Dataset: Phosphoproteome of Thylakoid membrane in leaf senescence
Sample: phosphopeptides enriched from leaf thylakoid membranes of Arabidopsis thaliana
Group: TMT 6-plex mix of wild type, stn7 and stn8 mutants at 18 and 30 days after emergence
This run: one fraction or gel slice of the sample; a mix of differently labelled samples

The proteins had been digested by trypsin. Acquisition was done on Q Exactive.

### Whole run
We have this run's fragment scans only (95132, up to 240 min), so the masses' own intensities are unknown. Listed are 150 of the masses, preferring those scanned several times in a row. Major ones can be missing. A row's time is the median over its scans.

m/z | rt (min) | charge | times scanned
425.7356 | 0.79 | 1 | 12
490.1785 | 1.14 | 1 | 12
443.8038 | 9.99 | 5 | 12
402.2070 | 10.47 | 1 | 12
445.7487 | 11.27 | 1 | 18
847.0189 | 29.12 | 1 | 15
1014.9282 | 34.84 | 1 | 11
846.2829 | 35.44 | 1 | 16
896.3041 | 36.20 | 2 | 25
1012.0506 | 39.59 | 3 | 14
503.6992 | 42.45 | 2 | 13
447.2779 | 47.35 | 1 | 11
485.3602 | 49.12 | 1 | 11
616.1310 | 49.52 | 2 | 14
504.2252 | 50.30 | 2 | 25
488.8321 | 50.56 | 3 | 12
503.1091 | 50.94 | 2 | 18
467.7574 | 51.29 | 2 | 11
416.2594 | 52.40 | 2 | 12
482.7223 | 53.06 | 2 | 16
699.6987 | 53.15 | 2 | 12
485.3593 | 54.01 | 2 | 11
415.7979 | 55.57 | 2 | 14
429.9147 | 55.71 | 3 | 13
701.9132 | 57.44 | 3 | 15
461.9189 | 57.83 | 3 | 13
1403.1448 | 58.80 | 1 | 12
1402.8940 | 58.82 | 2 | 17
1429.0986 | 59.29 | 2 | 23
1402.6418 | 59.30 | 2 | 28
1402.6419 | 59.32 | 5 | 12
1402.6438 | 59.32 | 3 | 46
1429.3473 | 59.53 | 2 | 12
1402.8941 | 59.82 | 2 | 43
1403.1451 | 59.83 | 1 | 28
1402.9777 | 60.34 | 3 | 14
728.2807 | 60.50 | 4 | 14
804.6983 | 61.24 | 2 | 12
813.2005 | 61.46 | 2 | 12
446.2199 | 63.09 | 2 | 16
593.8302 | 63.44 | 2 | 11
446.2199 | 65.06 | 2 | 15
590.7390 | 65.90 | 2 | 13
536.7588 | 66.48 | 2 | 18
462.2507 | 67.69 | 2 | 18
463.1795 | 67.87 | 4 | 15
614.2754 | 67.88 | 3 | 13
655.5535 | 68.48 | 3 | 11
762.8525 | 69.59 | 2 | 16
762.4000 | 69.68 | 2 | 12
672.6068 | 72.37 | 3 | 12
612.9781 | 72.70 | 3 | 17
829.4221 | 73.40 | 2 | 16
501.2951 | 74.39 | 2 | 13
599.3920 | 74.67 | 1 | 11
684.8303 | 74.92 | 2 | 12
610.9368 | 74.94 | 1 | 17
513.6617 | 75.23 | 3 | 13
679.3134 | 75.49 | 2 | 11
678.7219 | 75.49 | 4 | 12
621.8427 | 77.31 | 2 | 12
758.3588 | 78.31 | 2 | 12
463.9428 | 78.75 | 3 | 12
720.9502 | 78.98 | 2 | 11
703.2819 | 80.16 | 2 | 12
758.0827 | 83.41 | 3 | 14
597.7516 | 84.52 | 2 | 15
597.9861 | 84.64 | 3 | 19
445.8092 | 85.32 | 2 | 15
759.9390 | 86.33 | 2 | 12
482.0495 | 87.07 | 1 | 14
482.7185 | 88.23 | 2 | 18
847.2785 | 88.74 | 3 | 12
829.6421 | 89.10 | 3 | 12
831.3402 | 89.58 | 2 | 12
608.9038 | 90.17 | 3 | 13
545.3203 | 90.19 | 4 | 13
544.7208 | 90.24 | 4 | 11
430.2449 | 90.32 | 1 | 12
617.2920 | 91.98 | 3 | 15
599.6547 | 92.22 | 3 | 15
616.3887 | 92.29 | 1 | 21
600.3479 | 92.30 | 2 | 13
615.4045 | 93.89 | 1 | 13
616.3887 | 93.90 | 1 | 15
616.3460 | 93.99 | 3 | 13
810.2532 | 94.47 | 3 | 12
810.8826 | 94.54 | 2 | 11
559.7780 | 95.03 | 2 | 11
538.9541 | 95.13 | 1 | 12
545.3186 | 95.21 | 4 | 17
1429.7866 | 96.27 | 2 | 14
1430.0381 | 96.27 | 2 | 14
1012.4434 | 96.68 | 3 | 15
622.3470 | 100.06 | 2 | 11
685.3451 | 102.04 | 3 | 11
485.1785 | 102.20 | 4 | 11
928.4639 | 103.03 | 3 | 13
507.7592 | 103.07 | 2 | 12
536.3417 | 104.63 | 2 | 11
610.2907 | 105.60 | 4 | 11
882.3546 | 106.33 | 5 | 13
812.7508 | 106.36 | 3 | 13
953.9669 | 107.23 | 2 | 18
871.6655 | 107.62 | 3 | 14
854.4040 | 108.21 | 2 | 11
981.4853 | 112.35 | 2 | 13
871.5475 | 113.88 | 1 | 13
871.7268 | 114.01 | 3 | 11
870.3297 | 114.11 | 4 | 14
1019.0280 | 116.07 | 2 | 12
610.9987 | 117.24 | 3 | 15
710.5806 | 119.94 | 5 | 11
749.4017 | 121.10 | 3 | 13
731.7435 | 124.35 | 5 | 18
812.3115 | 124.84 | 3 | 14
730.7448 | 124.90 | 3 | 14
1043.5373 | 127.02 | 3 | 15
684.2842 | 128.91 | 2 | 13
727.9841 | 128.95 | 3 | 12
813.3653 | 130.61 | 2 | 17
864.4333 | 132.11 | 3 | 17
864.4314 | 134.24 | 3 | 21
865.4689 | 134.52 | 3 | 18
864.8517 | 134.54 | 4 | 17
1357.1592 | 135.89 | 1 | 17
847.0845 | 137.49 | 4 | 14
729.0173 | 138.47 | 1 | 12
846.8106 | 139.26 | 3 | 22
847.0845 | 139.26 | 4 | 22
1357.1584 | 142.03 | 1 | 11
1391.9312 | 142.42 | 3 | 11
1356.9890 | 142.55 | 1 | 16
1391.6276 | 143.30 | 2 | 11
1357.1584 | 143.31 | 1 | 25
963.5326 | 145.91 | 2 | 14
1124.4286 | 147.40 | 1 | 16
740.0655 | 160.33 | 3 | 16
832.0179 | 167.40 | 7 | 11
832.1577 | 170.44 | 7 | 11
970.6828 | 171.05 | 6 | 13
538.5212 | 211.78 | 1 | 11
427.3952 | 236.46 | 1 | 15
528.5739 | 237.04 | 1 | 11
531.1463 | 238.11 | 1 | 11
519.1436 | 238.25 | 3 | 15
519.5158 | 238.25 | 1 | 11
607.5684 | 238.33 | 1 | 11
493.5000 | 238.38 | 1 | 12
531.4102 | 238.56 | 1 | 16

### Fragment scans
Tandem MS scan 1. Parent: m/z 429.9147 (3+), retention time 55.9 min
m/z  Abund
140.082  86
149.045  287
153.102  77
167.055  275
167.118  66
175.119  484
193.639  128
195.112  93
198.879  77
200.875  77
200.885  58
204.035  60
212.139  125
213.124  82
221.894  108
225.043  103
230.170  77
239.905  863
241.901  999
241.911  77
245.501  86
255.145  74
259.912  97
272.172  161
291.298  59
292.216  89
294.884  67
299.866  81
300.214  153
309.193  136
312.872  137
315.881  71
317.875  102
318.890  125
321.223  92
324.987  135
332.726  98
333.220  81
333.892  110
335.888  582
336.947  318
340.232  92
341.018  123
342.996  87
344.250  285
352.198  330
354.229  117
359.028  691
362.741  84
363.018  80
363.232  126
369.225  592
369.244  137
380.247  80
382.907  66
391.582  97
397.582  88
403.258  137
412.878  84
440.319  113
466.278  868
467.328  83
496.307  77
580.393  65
Best hit: [+229.1629]-RVRT[+79.9663]PPPR
Probability: 0.99
From: Small ribosomal subunit protein eS26y (RPS26A, P49206) (or a close relative)
Matched peaks:
ion	m/z
y1	175.119
y2	272.172
y3	369.225
y4	466.278
b1 2+	193.639
b3 2+	321.223
y2-NH3	255.145
y3-NH3	352.198
b2-H2O	467.328
b4-H3PO4 2+	362.741
intact tag	230.170

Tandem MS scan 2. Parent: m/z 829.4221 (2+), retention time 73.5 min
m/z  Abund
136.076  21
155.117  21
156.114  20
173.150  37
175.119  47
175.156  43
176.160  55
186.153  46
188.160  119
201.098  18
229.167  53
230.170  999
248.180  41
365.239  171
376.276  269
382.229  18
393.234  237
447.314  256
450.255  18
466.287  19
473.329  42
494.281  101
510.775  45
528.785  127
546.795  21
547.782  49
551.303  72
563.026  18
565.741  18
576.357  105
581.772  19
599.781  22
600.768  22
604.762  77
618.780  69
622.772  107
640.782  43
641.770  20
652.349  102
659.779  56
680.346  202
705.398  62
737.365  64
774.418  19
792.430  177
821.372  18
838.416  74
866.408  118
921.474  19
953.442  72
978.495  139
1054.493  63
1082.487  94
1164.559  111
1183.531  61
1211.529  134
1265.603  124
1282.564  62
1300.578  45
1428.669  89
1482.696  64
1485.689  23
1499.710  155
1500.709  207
Best hit: [+229.1629]-YTGEGESEEAK[+229.1629]
Probability: 0.99
From: Fructose-bisphosphate aldolase 1, chloroplastic (FBA1, Q9SJU4) (or a close relative)
Matched peaks:
ion	m/z
y1	376.276
y2	447.314
y3	576.357
y4	705.398
y5	792.430
y6	921.474
y7	978.495
y9	1164.559
y10	1265.603
b1	393.234
b2	494.281
b3	551.303
b4	680.346
b5	737.365
b6	866.408
b7	953.442
b8	1082.487
b9	1211.529
b10	1282.564
y5-H2O	774.418
a1	365.239
a2	466.287
a4	652.349
a6	838.416
a8	1054.493
a9	1183.531
Y immonium	136.076
intact tag	230.170

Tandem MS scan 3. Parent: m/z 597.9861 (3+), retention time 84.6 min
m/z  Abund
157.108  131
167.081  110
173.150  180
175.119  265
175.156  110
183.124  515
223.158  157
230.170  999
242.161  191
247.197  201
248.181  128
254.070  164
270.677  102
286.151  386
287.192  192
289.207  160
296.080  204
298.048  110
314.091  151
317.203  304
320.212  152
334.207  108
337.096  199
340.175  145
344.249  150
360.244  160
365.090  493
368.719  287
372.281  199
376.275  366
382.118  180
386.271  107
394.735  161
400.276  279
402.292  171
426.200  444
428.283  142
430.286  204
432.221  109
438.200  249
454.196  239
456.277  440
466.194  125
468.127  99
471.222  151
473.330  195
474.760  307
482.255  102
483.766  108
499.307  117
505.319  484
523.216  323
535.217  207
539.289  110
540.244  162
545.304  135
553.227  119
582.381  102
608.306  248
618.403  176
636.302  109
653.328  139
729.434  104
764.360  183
Best hit: [+229.1629]-RSPPS[+79.9663]PDQIEK[+229.1629]
Probability: 0.98
From: Serine/Threonine-kinase, putative (DUF1639) (At4g20300, Q8L603)
Matched peaks:
ion	m/z
y1	376.275
y2	505.319
y3	618.403
b1	386.271
b4 2+	334.207
y4-NH3	729.434
b2-NH3	456.277
b5-H3PO4 2+	368.719
b7-H3PO4 2+	474.760
intact tag	230.170

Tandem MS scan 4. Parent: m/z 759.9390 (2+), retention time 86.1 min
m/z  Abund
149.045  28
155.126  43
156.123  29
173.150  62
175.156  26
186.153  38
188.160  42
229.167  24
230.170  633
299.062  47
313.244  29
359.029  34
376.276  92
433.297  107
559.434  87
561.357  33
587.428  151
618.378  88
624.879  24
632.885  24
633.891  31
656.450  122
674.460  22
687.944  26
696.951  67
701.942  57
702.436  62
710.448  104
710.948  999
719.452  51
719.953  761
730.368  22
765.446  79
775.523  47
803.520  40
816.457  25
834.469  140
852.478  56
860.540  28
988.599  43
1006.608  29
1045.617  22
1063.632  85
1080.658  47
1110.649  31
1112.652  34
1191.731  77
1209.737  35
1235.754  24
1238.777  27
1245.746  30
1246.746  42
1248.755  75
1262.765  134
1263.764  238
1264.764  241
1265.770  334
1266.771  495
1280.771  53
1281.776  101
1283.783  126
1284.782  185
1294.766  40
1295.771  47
Best hit: [+229.1629]-K[+229.1629]S[+79.9663]FGQGK[+229.1629]
Probability: 0.99
From: Polyadenylate-binding protein-interacting protein 11 (CID11, Q9LPI5)
Matched peaks:
ion	m/z
y1	376.276
y2	433.297
y3	561.357
y4	618.378
y5	765.446
b1	587.428
y6-H3PO4	834.469
b2-H3PO4	656.450
b3-H3PO4	803.520
b4-H3PO4	860.540
b5-H3PO4	988.599
b6-H3PO4	1045.617
a1	559.434
p-H3PO4 2+	710.948
intact tag	230.170

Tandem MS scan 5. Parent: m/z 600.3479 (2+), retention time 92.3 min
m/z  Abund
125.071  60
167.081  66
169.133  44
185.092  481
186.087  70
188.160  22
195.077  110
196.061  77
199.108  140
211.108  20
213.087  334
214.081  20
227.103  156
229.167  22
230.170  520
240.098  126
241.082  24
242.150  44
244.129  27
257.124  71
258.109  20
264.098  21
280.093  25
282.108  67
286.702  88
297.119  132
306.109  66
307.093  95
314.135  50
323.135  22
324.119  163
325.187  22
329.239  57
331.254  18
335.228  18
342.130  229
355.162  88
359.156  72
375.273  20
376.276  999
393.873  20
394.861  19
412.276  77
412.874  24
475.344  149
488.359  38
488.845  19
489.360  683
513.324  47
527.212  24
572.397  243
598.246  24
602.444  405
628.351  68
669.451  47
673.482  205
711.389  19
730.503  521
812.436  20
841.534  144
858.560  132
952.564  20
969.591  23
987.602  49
Best hit: DPEQGALLK[+229.1629]
Probability: 0.99
From: Chlorophyll a-b binding protein CP26, chloroplastic (LHCB5, Q9XF89)
Matched peaks:
ion	m/z
y1	376.276
y2	489.360
y3	602.444
y4	673.482
y5	730.503
y6	858.560
y7	987.602
b2	213.087
b3	342.130
b5	527.212
b6	598.246
y6-NH3	841.534
y7-H2O	969.591
b2-H2O	195.077
b3-H2O	324.119
a2	185.092
a3	314.135
int QG	186.087
int PE-CO	199.108
int PE	227.103
int EQ-H2O	240.098
int GAL	242.150
int QGA	257.124
int EQ	258.109
int PEQ	355.162
intact tag	230.170

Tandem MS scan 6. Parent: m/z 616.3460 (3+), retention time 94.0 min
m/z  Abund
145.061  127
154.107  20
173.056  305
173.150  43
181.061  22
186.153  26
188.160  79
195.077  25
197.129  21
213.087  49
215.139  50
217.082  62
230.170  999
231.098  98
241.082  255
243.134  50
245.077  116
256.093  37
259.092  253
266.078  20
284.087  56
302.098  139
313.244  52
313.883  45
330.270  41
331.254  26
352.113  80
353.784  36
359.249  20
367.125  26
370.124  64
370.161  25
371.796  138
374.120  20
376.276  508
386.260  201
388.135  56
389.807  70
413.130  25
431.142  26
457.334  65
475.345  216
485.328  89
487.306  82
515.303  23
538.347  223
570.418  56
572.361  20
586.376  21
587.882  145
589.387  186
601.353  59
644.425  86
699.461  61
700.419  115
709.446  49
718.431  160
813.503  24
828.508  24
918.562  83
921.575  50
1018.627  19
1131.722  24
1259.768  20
Best hit: GDEEELVK[+229.1629]ENVK[+229.1629]
Probability: 0.99
From: Oxygen-evolving enhancer protein 1-1, chloroplastic (PSBO1, P23321)
Matched peaks:
ion	m/z
y1	376.276
y2	475.345
y3	589.387
y4	718.431
y5 2+	538.347
y6 2+	587.882
y7 2+	644.425
b2	173.056
b3	302.098
b4	431.142
y1-NH3	359.249
y2-H2O	457.334
y3-NH3	572.361
y4-H2O	700.419
b3-H2O	284.087
b4-H2O	413.130
a2	145.061
int EEE-H2O	370.124
int DEE	374.120
int EEE	388.135
int LVK[+229.1629]	570.418
int VK[+229.1629]E	586.376
int K[+229.1629]EN	601.353
int ELVK[+229.1629]	699.461
intact tag	230.170

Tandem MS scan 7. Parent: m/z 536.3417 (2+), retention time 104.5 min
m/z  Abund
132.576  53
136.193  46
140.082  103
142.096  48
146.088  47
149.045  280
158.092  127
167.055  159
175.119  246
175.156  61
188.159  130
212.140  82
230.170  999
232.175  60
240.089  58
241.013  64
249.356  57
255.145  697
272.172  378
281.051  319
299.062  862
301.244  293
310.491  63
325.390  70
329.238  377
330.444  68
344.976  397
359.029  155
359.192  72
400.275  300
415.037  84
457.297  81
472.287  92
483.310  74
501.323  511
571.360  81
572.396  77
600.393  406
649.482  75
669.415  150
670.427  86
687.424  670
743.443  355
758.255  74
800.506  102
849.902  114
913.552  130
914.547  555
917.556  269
Best hit: [+229.1629]-VATVSLPR
Probability: 0.99
From: Trypsin (P00761, Sus scrofa), a common contaminant
Matched peaks:
ion	m/z
y1	175.119
y2	272.172
y4	472.287
y5	571.360
y7	743.443
b1	329.238
b2	400.275
b3	501.323
b4	600.393
b5	687.424
b6	800.506
y1-NH3	158.092
y2-NH3	255.145
b3-H2O	483.310
b5-H2O	669.415
a1	301.244
a4	572.396
int ATVS	359.192
intact tag	230.170

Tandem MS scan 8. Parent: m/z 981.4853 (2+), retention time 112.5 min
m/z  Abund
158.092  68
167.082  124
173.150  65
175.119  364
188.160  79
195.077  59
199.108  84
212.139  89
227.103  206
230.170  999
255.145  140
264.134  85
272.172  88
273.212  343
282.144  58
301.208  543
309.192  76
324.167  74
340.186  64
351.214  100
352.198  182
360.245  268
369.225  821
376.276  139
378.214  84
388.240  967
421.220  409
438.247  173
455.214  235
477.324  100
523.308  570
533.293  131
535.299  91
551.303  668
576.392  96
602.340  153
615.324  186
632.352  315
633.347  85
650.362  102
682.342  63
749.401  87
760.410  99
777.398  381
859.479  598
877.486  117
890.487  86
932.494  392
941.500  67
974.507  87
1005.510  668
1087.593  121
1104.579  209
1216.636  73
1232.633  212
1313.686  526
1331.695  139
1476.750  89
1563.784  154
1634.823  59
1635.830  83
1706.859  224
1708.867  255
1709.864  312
Best hit: [+229.1629]-ASYPEIDVQPPS[+79.9663]PPR
Probability: 0.99
From: N(6)-adenosine-methyltransferase MT-A70-like (MTA, O82486)
Matched peaks:
ion	m/z
y1	175.119
y2	272.172
y3	369.225
b1	301.208
b2	388.240
b3	551.303
b5	777.398
b6	890.487
b7	1005.510
b8	1104.579
b9	1232.633
y1-NH3	158.092
y2-NH3	255.145
y3-H2O	351.214
y3-NH3	352.198
y4-H3PO4	438.247
y5-H3PO4	535.299
y6-H3PO4	632.352
y7-H3PO4	760.410
y8-H3PO4	859.479
y9-H3PO4	974.507
y10-H3PO4	1087.593
y11-H3PO4	1216.636
y12-H3PO4	1313.686
y13-H3PO4	1476.750
y14-H3PO4	1563.784
b3-H2O	533.293
a1	273.212
a2	360.245
a3	523.308
a5	749.401
p-H3PO4 2+	932.494
int PE-CO	199.108
int PE	227.103
int PEI	340.186
int PEID	455.214
int PEIDVQ	682.342
intact tag	230.170

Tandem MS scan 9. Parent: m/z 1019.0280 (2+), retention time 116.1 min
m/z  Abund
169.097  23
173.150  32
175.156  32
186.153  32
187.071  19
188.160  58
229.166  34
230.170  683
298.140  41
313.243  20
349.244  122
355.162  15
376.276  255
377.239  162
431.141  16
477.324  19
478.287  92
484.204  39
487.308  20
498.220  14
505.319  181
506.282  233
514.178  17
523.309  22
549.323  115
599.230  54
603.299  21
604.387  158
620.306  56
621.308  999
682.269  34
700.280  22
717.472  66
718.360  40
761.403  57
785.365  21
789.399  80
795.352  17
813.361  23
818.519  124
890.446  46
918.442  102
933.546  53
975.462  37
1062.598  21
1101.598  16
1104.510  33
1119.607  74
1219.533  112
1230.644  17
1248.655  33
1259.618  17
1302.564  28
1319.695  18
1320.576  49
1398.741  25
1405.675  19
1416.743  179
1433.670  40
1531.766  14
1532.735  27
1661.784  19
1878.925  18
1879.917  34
Best hit: [+229.1629]-FEDPAEGEDTLVEK[+229.1629]
Probability: 0.99
From: V-type proton ATPase catalytic subunit A (VHA-A, O23654)
Matched peaks:
ion	m/z
y1	376.276
y2	505.319
y3	604.387
y4	717.472
y5	818.519
y6	933.546
y7	1062.598
y8	1119.607
y9	1248.655
y10	1319.695
y11	1416.743
y12	1531.766
b1	377.239
b2	506.282
b3	621.308
b4	718.360
b5	789.399
b6	918.442
b7	975.462
b8	1104.510
b9	1219.533
b10	1320.576
b11	1433.670
b12	1532.735
b13	1661.784
y2-H2O	487.308
y8-H2O	1101.598
y9-H2O	1230.644
y11-H2O	1398.741
b3-H2O	603.299
b10-H2O	1302.564
a1	349.244
a2	478.287
a5	761.403
a6	890.446
a11	1405.675
int PA	169.097
int EG	187.071
int PAE	298.140
int PAEG	355.162
int EGED	431.141
int PAEGE	484.204
int PAEGED	599.230
intact tag	230.170

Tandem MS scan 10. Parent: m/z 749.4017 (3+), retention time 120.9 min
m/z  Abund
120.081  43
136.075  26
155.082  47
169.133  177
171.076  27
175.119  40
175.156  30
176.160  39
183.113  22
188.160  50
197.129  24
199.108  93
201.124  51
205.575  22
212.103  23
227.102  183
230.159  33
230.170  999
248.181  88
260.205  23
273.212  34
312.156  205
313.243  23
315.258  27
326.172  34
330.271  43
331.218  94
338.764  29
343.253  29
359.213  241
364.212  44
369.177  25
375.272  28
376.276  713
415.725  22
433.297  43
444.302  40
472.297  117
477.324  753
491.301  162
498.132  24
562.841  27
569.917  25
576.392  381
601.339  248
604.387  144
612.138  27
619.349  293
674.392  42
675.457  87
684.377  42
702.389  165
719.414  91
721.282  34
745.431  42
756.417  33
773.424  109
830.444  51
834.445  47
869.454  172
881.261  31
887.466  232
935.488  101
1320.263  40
Best hit: [+229.1629]-ELETAGGPVDLTDDLDK[+229.1629]
Probability: 0.99
From: Plastid-lipid-associated protein 6, chloroplastic (PAP6, Q9LW57)
Matched peaks:
ion	m/z
y1	376.276
y2	491.301
y3	604.387
y4	719.414
y5	834.445
y6	935.488
b1	359.213
b2	472.297
b3	601.339
b4	702.389
b5	773.424
b6	830.444
b7	887.466
b4-H2O	684.377
b7-H2O	869.454
a1	331.218
a2	444.302
a4	674.392
a5	745.431
int GGP	212.103
int PVD	312.156
int GPVD	369.177
intact tag	230.170

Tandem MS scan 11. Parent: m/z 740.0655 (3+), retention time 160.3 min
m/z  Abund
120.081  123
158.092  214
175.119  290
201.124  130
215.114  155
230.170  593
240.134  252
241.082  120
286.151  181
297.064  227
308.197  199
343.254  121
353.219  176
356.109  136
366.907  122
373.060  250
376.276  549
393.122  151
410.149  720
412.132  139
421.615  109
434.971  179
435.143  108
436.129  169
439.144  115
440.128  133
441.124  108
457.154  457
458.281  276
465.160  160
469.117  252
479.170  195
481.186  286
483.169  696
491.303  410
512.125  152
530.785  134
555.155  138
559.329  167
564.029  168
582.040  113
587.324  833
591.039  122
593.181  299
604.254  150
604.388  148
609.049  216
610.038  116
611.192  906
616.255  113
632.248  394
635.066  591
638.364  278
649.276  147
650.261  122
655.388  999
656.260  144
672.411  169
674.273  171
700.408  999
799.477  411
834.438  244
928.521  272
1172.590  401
Best hit: [+229.1629]-IDELVEEDLVDDLDK[+229.1629]
Probability: 0.99
From: Patellin-3 (PATL3, Q56Z59)
Matched peaks:
ion	m/z
y1	376.276
y2	491.303
y3	604.388
y5	834.438
b1	343.254
b2	458.281
b3	587.324
b4	700.408
b5	799.477
b6	928.521
b8	1172.590
a3	559.329
a4	672.411
intact tag	230.170

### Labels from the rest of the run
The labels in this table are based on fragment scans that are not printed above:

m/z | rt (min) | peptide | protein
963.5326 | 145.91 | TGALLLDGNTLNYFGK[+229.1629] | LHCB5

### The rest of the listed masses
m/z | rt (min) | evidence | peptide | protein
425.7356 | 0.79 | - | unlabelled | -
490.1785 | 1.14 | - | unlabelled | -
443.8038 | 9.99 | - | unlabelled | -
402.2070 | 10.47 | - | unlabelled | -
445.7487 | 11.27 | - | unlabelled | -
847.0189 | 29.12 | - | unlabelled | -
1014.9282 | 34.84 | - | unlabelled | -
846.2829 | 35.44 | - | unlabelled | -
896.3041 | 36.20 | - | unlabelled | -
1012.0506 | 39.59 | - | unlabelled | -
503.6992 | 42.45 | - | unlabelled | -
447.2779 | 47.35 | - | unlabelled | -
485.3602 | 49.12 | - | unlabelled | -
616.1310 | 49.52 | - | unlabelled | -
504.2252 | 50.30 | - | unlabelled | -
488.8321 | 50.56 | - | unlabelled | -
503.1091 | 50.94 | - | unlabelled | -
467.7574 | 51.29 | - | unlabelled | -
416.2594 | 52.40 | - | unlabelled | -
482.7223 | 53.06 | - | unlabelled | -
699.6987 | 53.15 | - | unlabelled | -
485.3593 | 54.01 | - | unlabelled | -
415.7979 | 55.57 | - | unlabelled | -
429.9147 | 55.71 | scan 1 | [+229.1629]-RVRT[+79.9663]PPPR | RPS26A (or a close relative)
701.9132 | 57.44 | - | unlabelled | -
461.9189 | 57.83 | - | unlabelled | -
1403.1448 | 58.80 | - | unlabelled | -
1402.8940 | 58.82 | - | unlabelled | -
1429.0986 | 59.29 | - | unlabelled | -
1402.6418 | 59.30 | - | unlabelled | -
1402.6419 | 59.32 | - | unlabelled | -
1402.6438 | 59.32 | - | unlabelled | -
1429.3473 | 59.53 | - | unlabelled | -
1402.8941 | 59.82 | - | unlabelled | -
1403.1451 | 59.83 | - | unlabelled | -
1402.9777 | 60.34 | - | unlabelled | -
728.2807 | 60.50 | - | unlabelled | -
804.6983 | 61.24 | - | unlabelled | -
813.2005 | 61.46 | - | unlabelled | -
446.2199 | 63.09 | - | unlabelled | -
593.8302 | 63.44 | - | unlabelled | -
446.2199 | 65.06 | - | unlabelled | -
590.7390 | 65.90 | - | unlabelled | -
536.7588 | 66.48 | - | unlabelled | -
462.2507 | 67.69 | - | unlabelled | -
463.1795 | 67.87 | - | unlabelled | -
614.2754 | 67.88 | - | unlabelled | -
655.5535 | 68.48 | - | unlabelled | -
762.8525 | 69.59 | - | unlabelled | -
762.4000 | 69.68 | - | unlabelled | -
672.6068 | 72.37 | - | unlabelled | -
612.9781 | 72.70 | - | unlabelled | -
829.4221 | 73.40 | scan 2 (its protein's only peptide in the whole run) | [+229.1629]-YTGEGESEEAK[+229.1629] | FBA1 (or a close relative) (rests on one peptide)
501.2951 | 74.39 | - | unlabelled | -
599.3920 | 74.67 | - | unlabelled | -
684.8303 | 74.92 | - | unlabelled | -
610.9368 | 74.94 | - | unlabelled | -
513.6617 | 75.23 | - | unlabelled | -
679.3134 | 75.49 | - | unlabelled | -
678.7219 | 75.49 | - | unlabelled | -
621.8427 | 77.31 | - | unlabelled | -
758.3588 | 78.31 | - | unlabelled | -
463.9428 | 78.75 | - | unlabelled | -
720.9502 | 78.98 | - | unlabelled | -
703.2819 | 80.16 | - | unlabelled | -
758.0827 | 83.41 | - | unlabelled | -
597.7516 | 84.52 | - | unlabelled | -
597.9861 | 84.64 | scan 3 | [+229.1629]-RSPPS[+79.9663]PDQIEK[+229.1629] | Serine/Threonine-kinase, putative (DUF1639) (Q8L603)
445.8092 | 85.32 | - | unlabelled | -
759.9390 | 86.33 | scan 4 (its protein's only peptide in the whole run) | [+229.1629]-K[+229.1629]S[+79.9663]FGQGK[+229.1629] | CID11 (rests on one peptide)
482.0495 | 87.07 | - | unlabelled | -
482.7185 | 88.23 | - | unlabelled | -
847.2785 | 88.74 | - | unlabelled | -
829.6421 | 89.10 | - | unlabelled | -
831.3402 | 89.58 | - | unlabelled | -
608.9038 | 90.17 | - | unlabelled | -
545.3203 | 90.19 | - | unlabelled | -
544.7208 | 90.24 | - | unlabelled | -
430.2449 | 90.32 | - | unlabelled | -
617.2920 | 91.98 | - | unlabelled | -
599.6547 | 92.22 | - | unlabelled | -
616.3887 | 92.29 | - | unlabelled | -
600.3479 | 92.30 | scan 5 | DPEQGALLK[+229.1629] | LHCB5
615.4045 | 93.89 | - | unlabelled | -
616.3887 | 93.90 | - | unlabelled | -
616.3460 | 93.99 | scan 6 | GDEEELVK[+229.1629]ENVK[+229.1629] | PSBO1
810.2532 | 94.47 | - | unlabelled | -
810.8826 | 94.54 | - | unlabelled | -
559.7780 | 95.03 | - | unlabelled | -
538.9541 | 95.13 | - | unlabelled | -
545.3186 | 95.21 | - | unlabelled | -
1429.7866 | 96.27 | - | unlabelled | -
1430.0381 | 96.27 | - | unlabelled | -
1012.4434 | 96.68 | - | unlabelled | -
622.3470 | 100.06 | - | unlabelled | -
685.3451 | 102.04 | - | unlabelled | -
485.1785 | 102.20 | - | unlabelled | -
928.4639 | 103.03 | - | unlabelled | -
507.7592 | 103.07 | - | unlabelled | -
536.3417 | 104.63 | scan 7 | [+229.1629]-VATVSLPR | Trypsin (P00761) of Sus scrofa, a contaminant
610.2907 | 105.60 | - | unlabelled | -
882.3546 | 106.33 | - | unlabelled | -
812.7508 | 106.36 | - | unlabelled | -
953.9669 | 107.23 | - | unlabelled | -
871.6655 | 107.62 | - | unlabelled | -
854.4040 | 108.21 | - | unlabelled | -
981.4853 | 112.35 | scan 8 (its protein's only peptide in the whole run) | [+229.1629]-ASYPEIDVQPPS[+79.9663]PPR | MTA (rests on one peptide)
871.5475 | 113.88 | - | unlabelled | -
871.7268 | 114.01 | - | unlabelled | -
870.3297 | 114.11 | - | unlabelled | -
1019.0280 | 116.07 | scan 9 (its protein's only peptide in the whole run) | [+229.1629]-FEDPAEGEDTLVEK[+229.1629] | VHA-A (rests on one peptide)
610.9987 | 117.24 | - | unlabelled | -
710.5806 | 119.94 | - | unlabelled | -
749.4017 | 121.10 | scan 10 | [+229.1629]-ELETAGGPVDLTDDLDK[+229.1629] | PAP6
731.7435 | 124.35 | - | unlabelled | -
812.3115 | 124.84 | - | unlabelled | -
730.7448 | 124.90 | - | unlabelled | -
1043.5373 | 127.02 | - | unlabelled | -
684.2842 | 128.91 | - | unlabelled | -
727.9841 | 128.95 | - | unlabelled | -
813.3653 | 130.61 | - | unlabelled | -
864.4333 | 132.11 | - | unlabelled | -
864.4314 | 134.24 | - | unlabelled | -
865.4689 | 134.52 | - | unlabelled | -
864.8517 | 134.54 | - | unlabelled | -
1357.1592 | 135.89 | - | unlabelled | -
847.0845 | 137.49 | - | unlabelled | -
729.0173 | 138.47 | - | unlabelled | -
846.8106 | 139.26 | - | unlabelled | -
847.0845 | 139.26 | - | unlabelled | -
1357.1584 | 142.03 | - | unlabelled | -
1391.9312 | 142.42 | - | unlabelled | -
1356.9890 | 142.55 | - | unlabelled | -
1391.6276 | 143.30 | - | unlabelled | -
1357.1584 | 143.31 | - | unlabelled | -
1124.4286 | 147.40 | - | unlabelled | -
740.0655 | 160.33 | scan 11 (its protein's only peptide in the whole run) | [+229.1629]-IDELVEEDLVDDLDK[+229.1629] | PATL3 (rests on one peptide)
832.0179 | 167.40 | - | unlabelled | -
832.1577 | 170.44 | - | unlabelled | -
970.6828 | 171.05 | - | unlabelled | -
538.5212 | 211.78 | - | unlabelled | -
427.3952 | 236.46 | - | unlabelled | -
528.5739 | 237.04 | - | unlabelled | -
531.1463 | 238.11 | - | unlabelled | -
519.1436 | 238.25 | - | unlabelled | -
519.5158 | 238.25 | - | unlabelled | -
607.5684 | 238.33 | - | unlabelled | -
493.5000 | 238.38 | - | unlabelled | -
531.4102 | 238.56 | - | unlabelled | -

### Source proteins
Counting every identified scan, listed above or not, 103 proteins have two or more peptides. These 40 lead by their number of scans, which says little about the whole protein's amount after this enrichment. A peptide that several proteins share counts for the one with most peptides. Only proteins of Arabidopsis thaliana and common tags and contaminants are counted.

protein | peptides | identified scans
Photosystem II reaction center protein H (psbH, P56780) | 2 | 457
ATP synthase subunit alpha, chloroplastic (atpA, P56757) | 7 | 248
ATP synthase gamma chain 1, chloroplastic (ATPC1, Q01908) | 4 | 164
Glyceraldehyde-3-phosphate dehydrogenase GAPA1, chloroplastic (GAPA1, P25856) | 3 | 115
Photosystem II CP47 reaction center protein (psbB, P56777) | 7 | 55
hypothetical protein (At5g14120, A0A178UJV5) | 2 | 53
Oxygen-evolving enhancer protein 1-1, chloroplastic (PSBO1, P23321) | 10 | 34
Chlorophyll a-b binding protein CP26, chloroplastic (LHCB5, Q9XF89) | 8 | 34
Protein REDUCED CHLOROPLAST COVERAGE 1 (REC1, F4HS99) | 2 | 34
Photosystem II CP43 reaction center protein (psbC, P56778) | 4 | 29
ATP synthase subunit beta, chloroplastic (atpB, P19366) | 12 | 28
Oxygen-evolving enhancer protein 2-1, chloroplastic (PSBP1, Q42029) | 3 | 28
Protein CURVATURE THYLAKOID 1B, chloroplastic (CURT1B, Q8LCA1) | 2 | 27
Protein CURVATURE THYLAKOID 1A, chloroplastic (CURT1A, O04616) | 2 | 24
Chlorophyll a-b binding protein, chloroplastic (AN1_LOCUS1714, A0A654EA44) | 10 | 23
Phospholipase-like protein (PEARLI 4) family protein (At4g38550, A0A1P8B5D8) | 3 | 22
Photosystem II 22 kDa protein, chloroplastic (PSBS, Q9XF91) | 5 | 21
Patellin-1 (PATL1, Q56WK6) | 2 | 20
Preprotein translocase subunit SECE1 (SECE1, O23342) | 2 | 19
Syntaxin-132 (SYP132, Q8VZU2) | 2 | 18
Kinesin like protein for actin based chloroplast movement 2 (KAC2, A0A1P8BDP7) | 2 | 18
Eukaryotic translation initiation factor 3 subunit C (TIF3C1, O49160) | 2 | 17
Eukaryotic translation initiation factor 3 subunit B (TIF3B1, Q9C5Z1) | 2 | 16
Plastid-lipid-associated protein 6, chloroplastic (PAP6, Q9LW57) | 2 | 16
Probable zinc metalloprotease EGY2, chloroplastic (EGY2, Q9FFK3) | 2 | 16
Protein IQ-DOMAIN 2 (IQD2, Q93ZH7) | 3 | 15
Photosystem I reaction center subunit II-1, chloroplastic (psaD1, Q9S7H1) | 6 | 14
Brefeldin A-inhibited guanine nucleotide-exchange protein 5 (BIG5, F4IXW2) | 3 | 14
ATP-dependent helicase BRM (BRM, Q6EVK6) | 2 | 13
Photosystem I reaction center subunit IV A, chloroplastic (PSAE1, Q9S831) | 5 | 12
Protein PLASTID MOVEMENT IMPAIRED 1 (PMI1, Q9C8E6) | 4 | 12
Translocase of chloroplast 159, chloroplastic (TOC159, O81283) | 3 | 12
Phototropin-2 (PHOT2, P93025) | 3 | 12
Ethylene-insensitive protein 2 (EIN2, Q9S814) | 2 | 12
Paired amphipathic helix protein Sin3-like 2 (SNL2, Q9LFQ3) | 2 | 12
Protein PLASTID TRANSCRIPTIONALLY ACTIVE 16, chloroplastic (PTAC16, Q9STF2) | 3 | 11
Photosystem I chlorophyll a/b-binding protein 3-1, chloroplastic (LHCA3, Q9SY97) | 2 | 11
Syntaxin-121 (SYP121, Q9ZSD4) | 2 | 11
Protein IQ-DOMAIN 32 (IQD32, Q9FXI5) | 2 | 11
Chlorophyll a-b binding protein 2, chloroplastic (LHCB1.1, P0CJ48) (or a close relative) | 6 | 10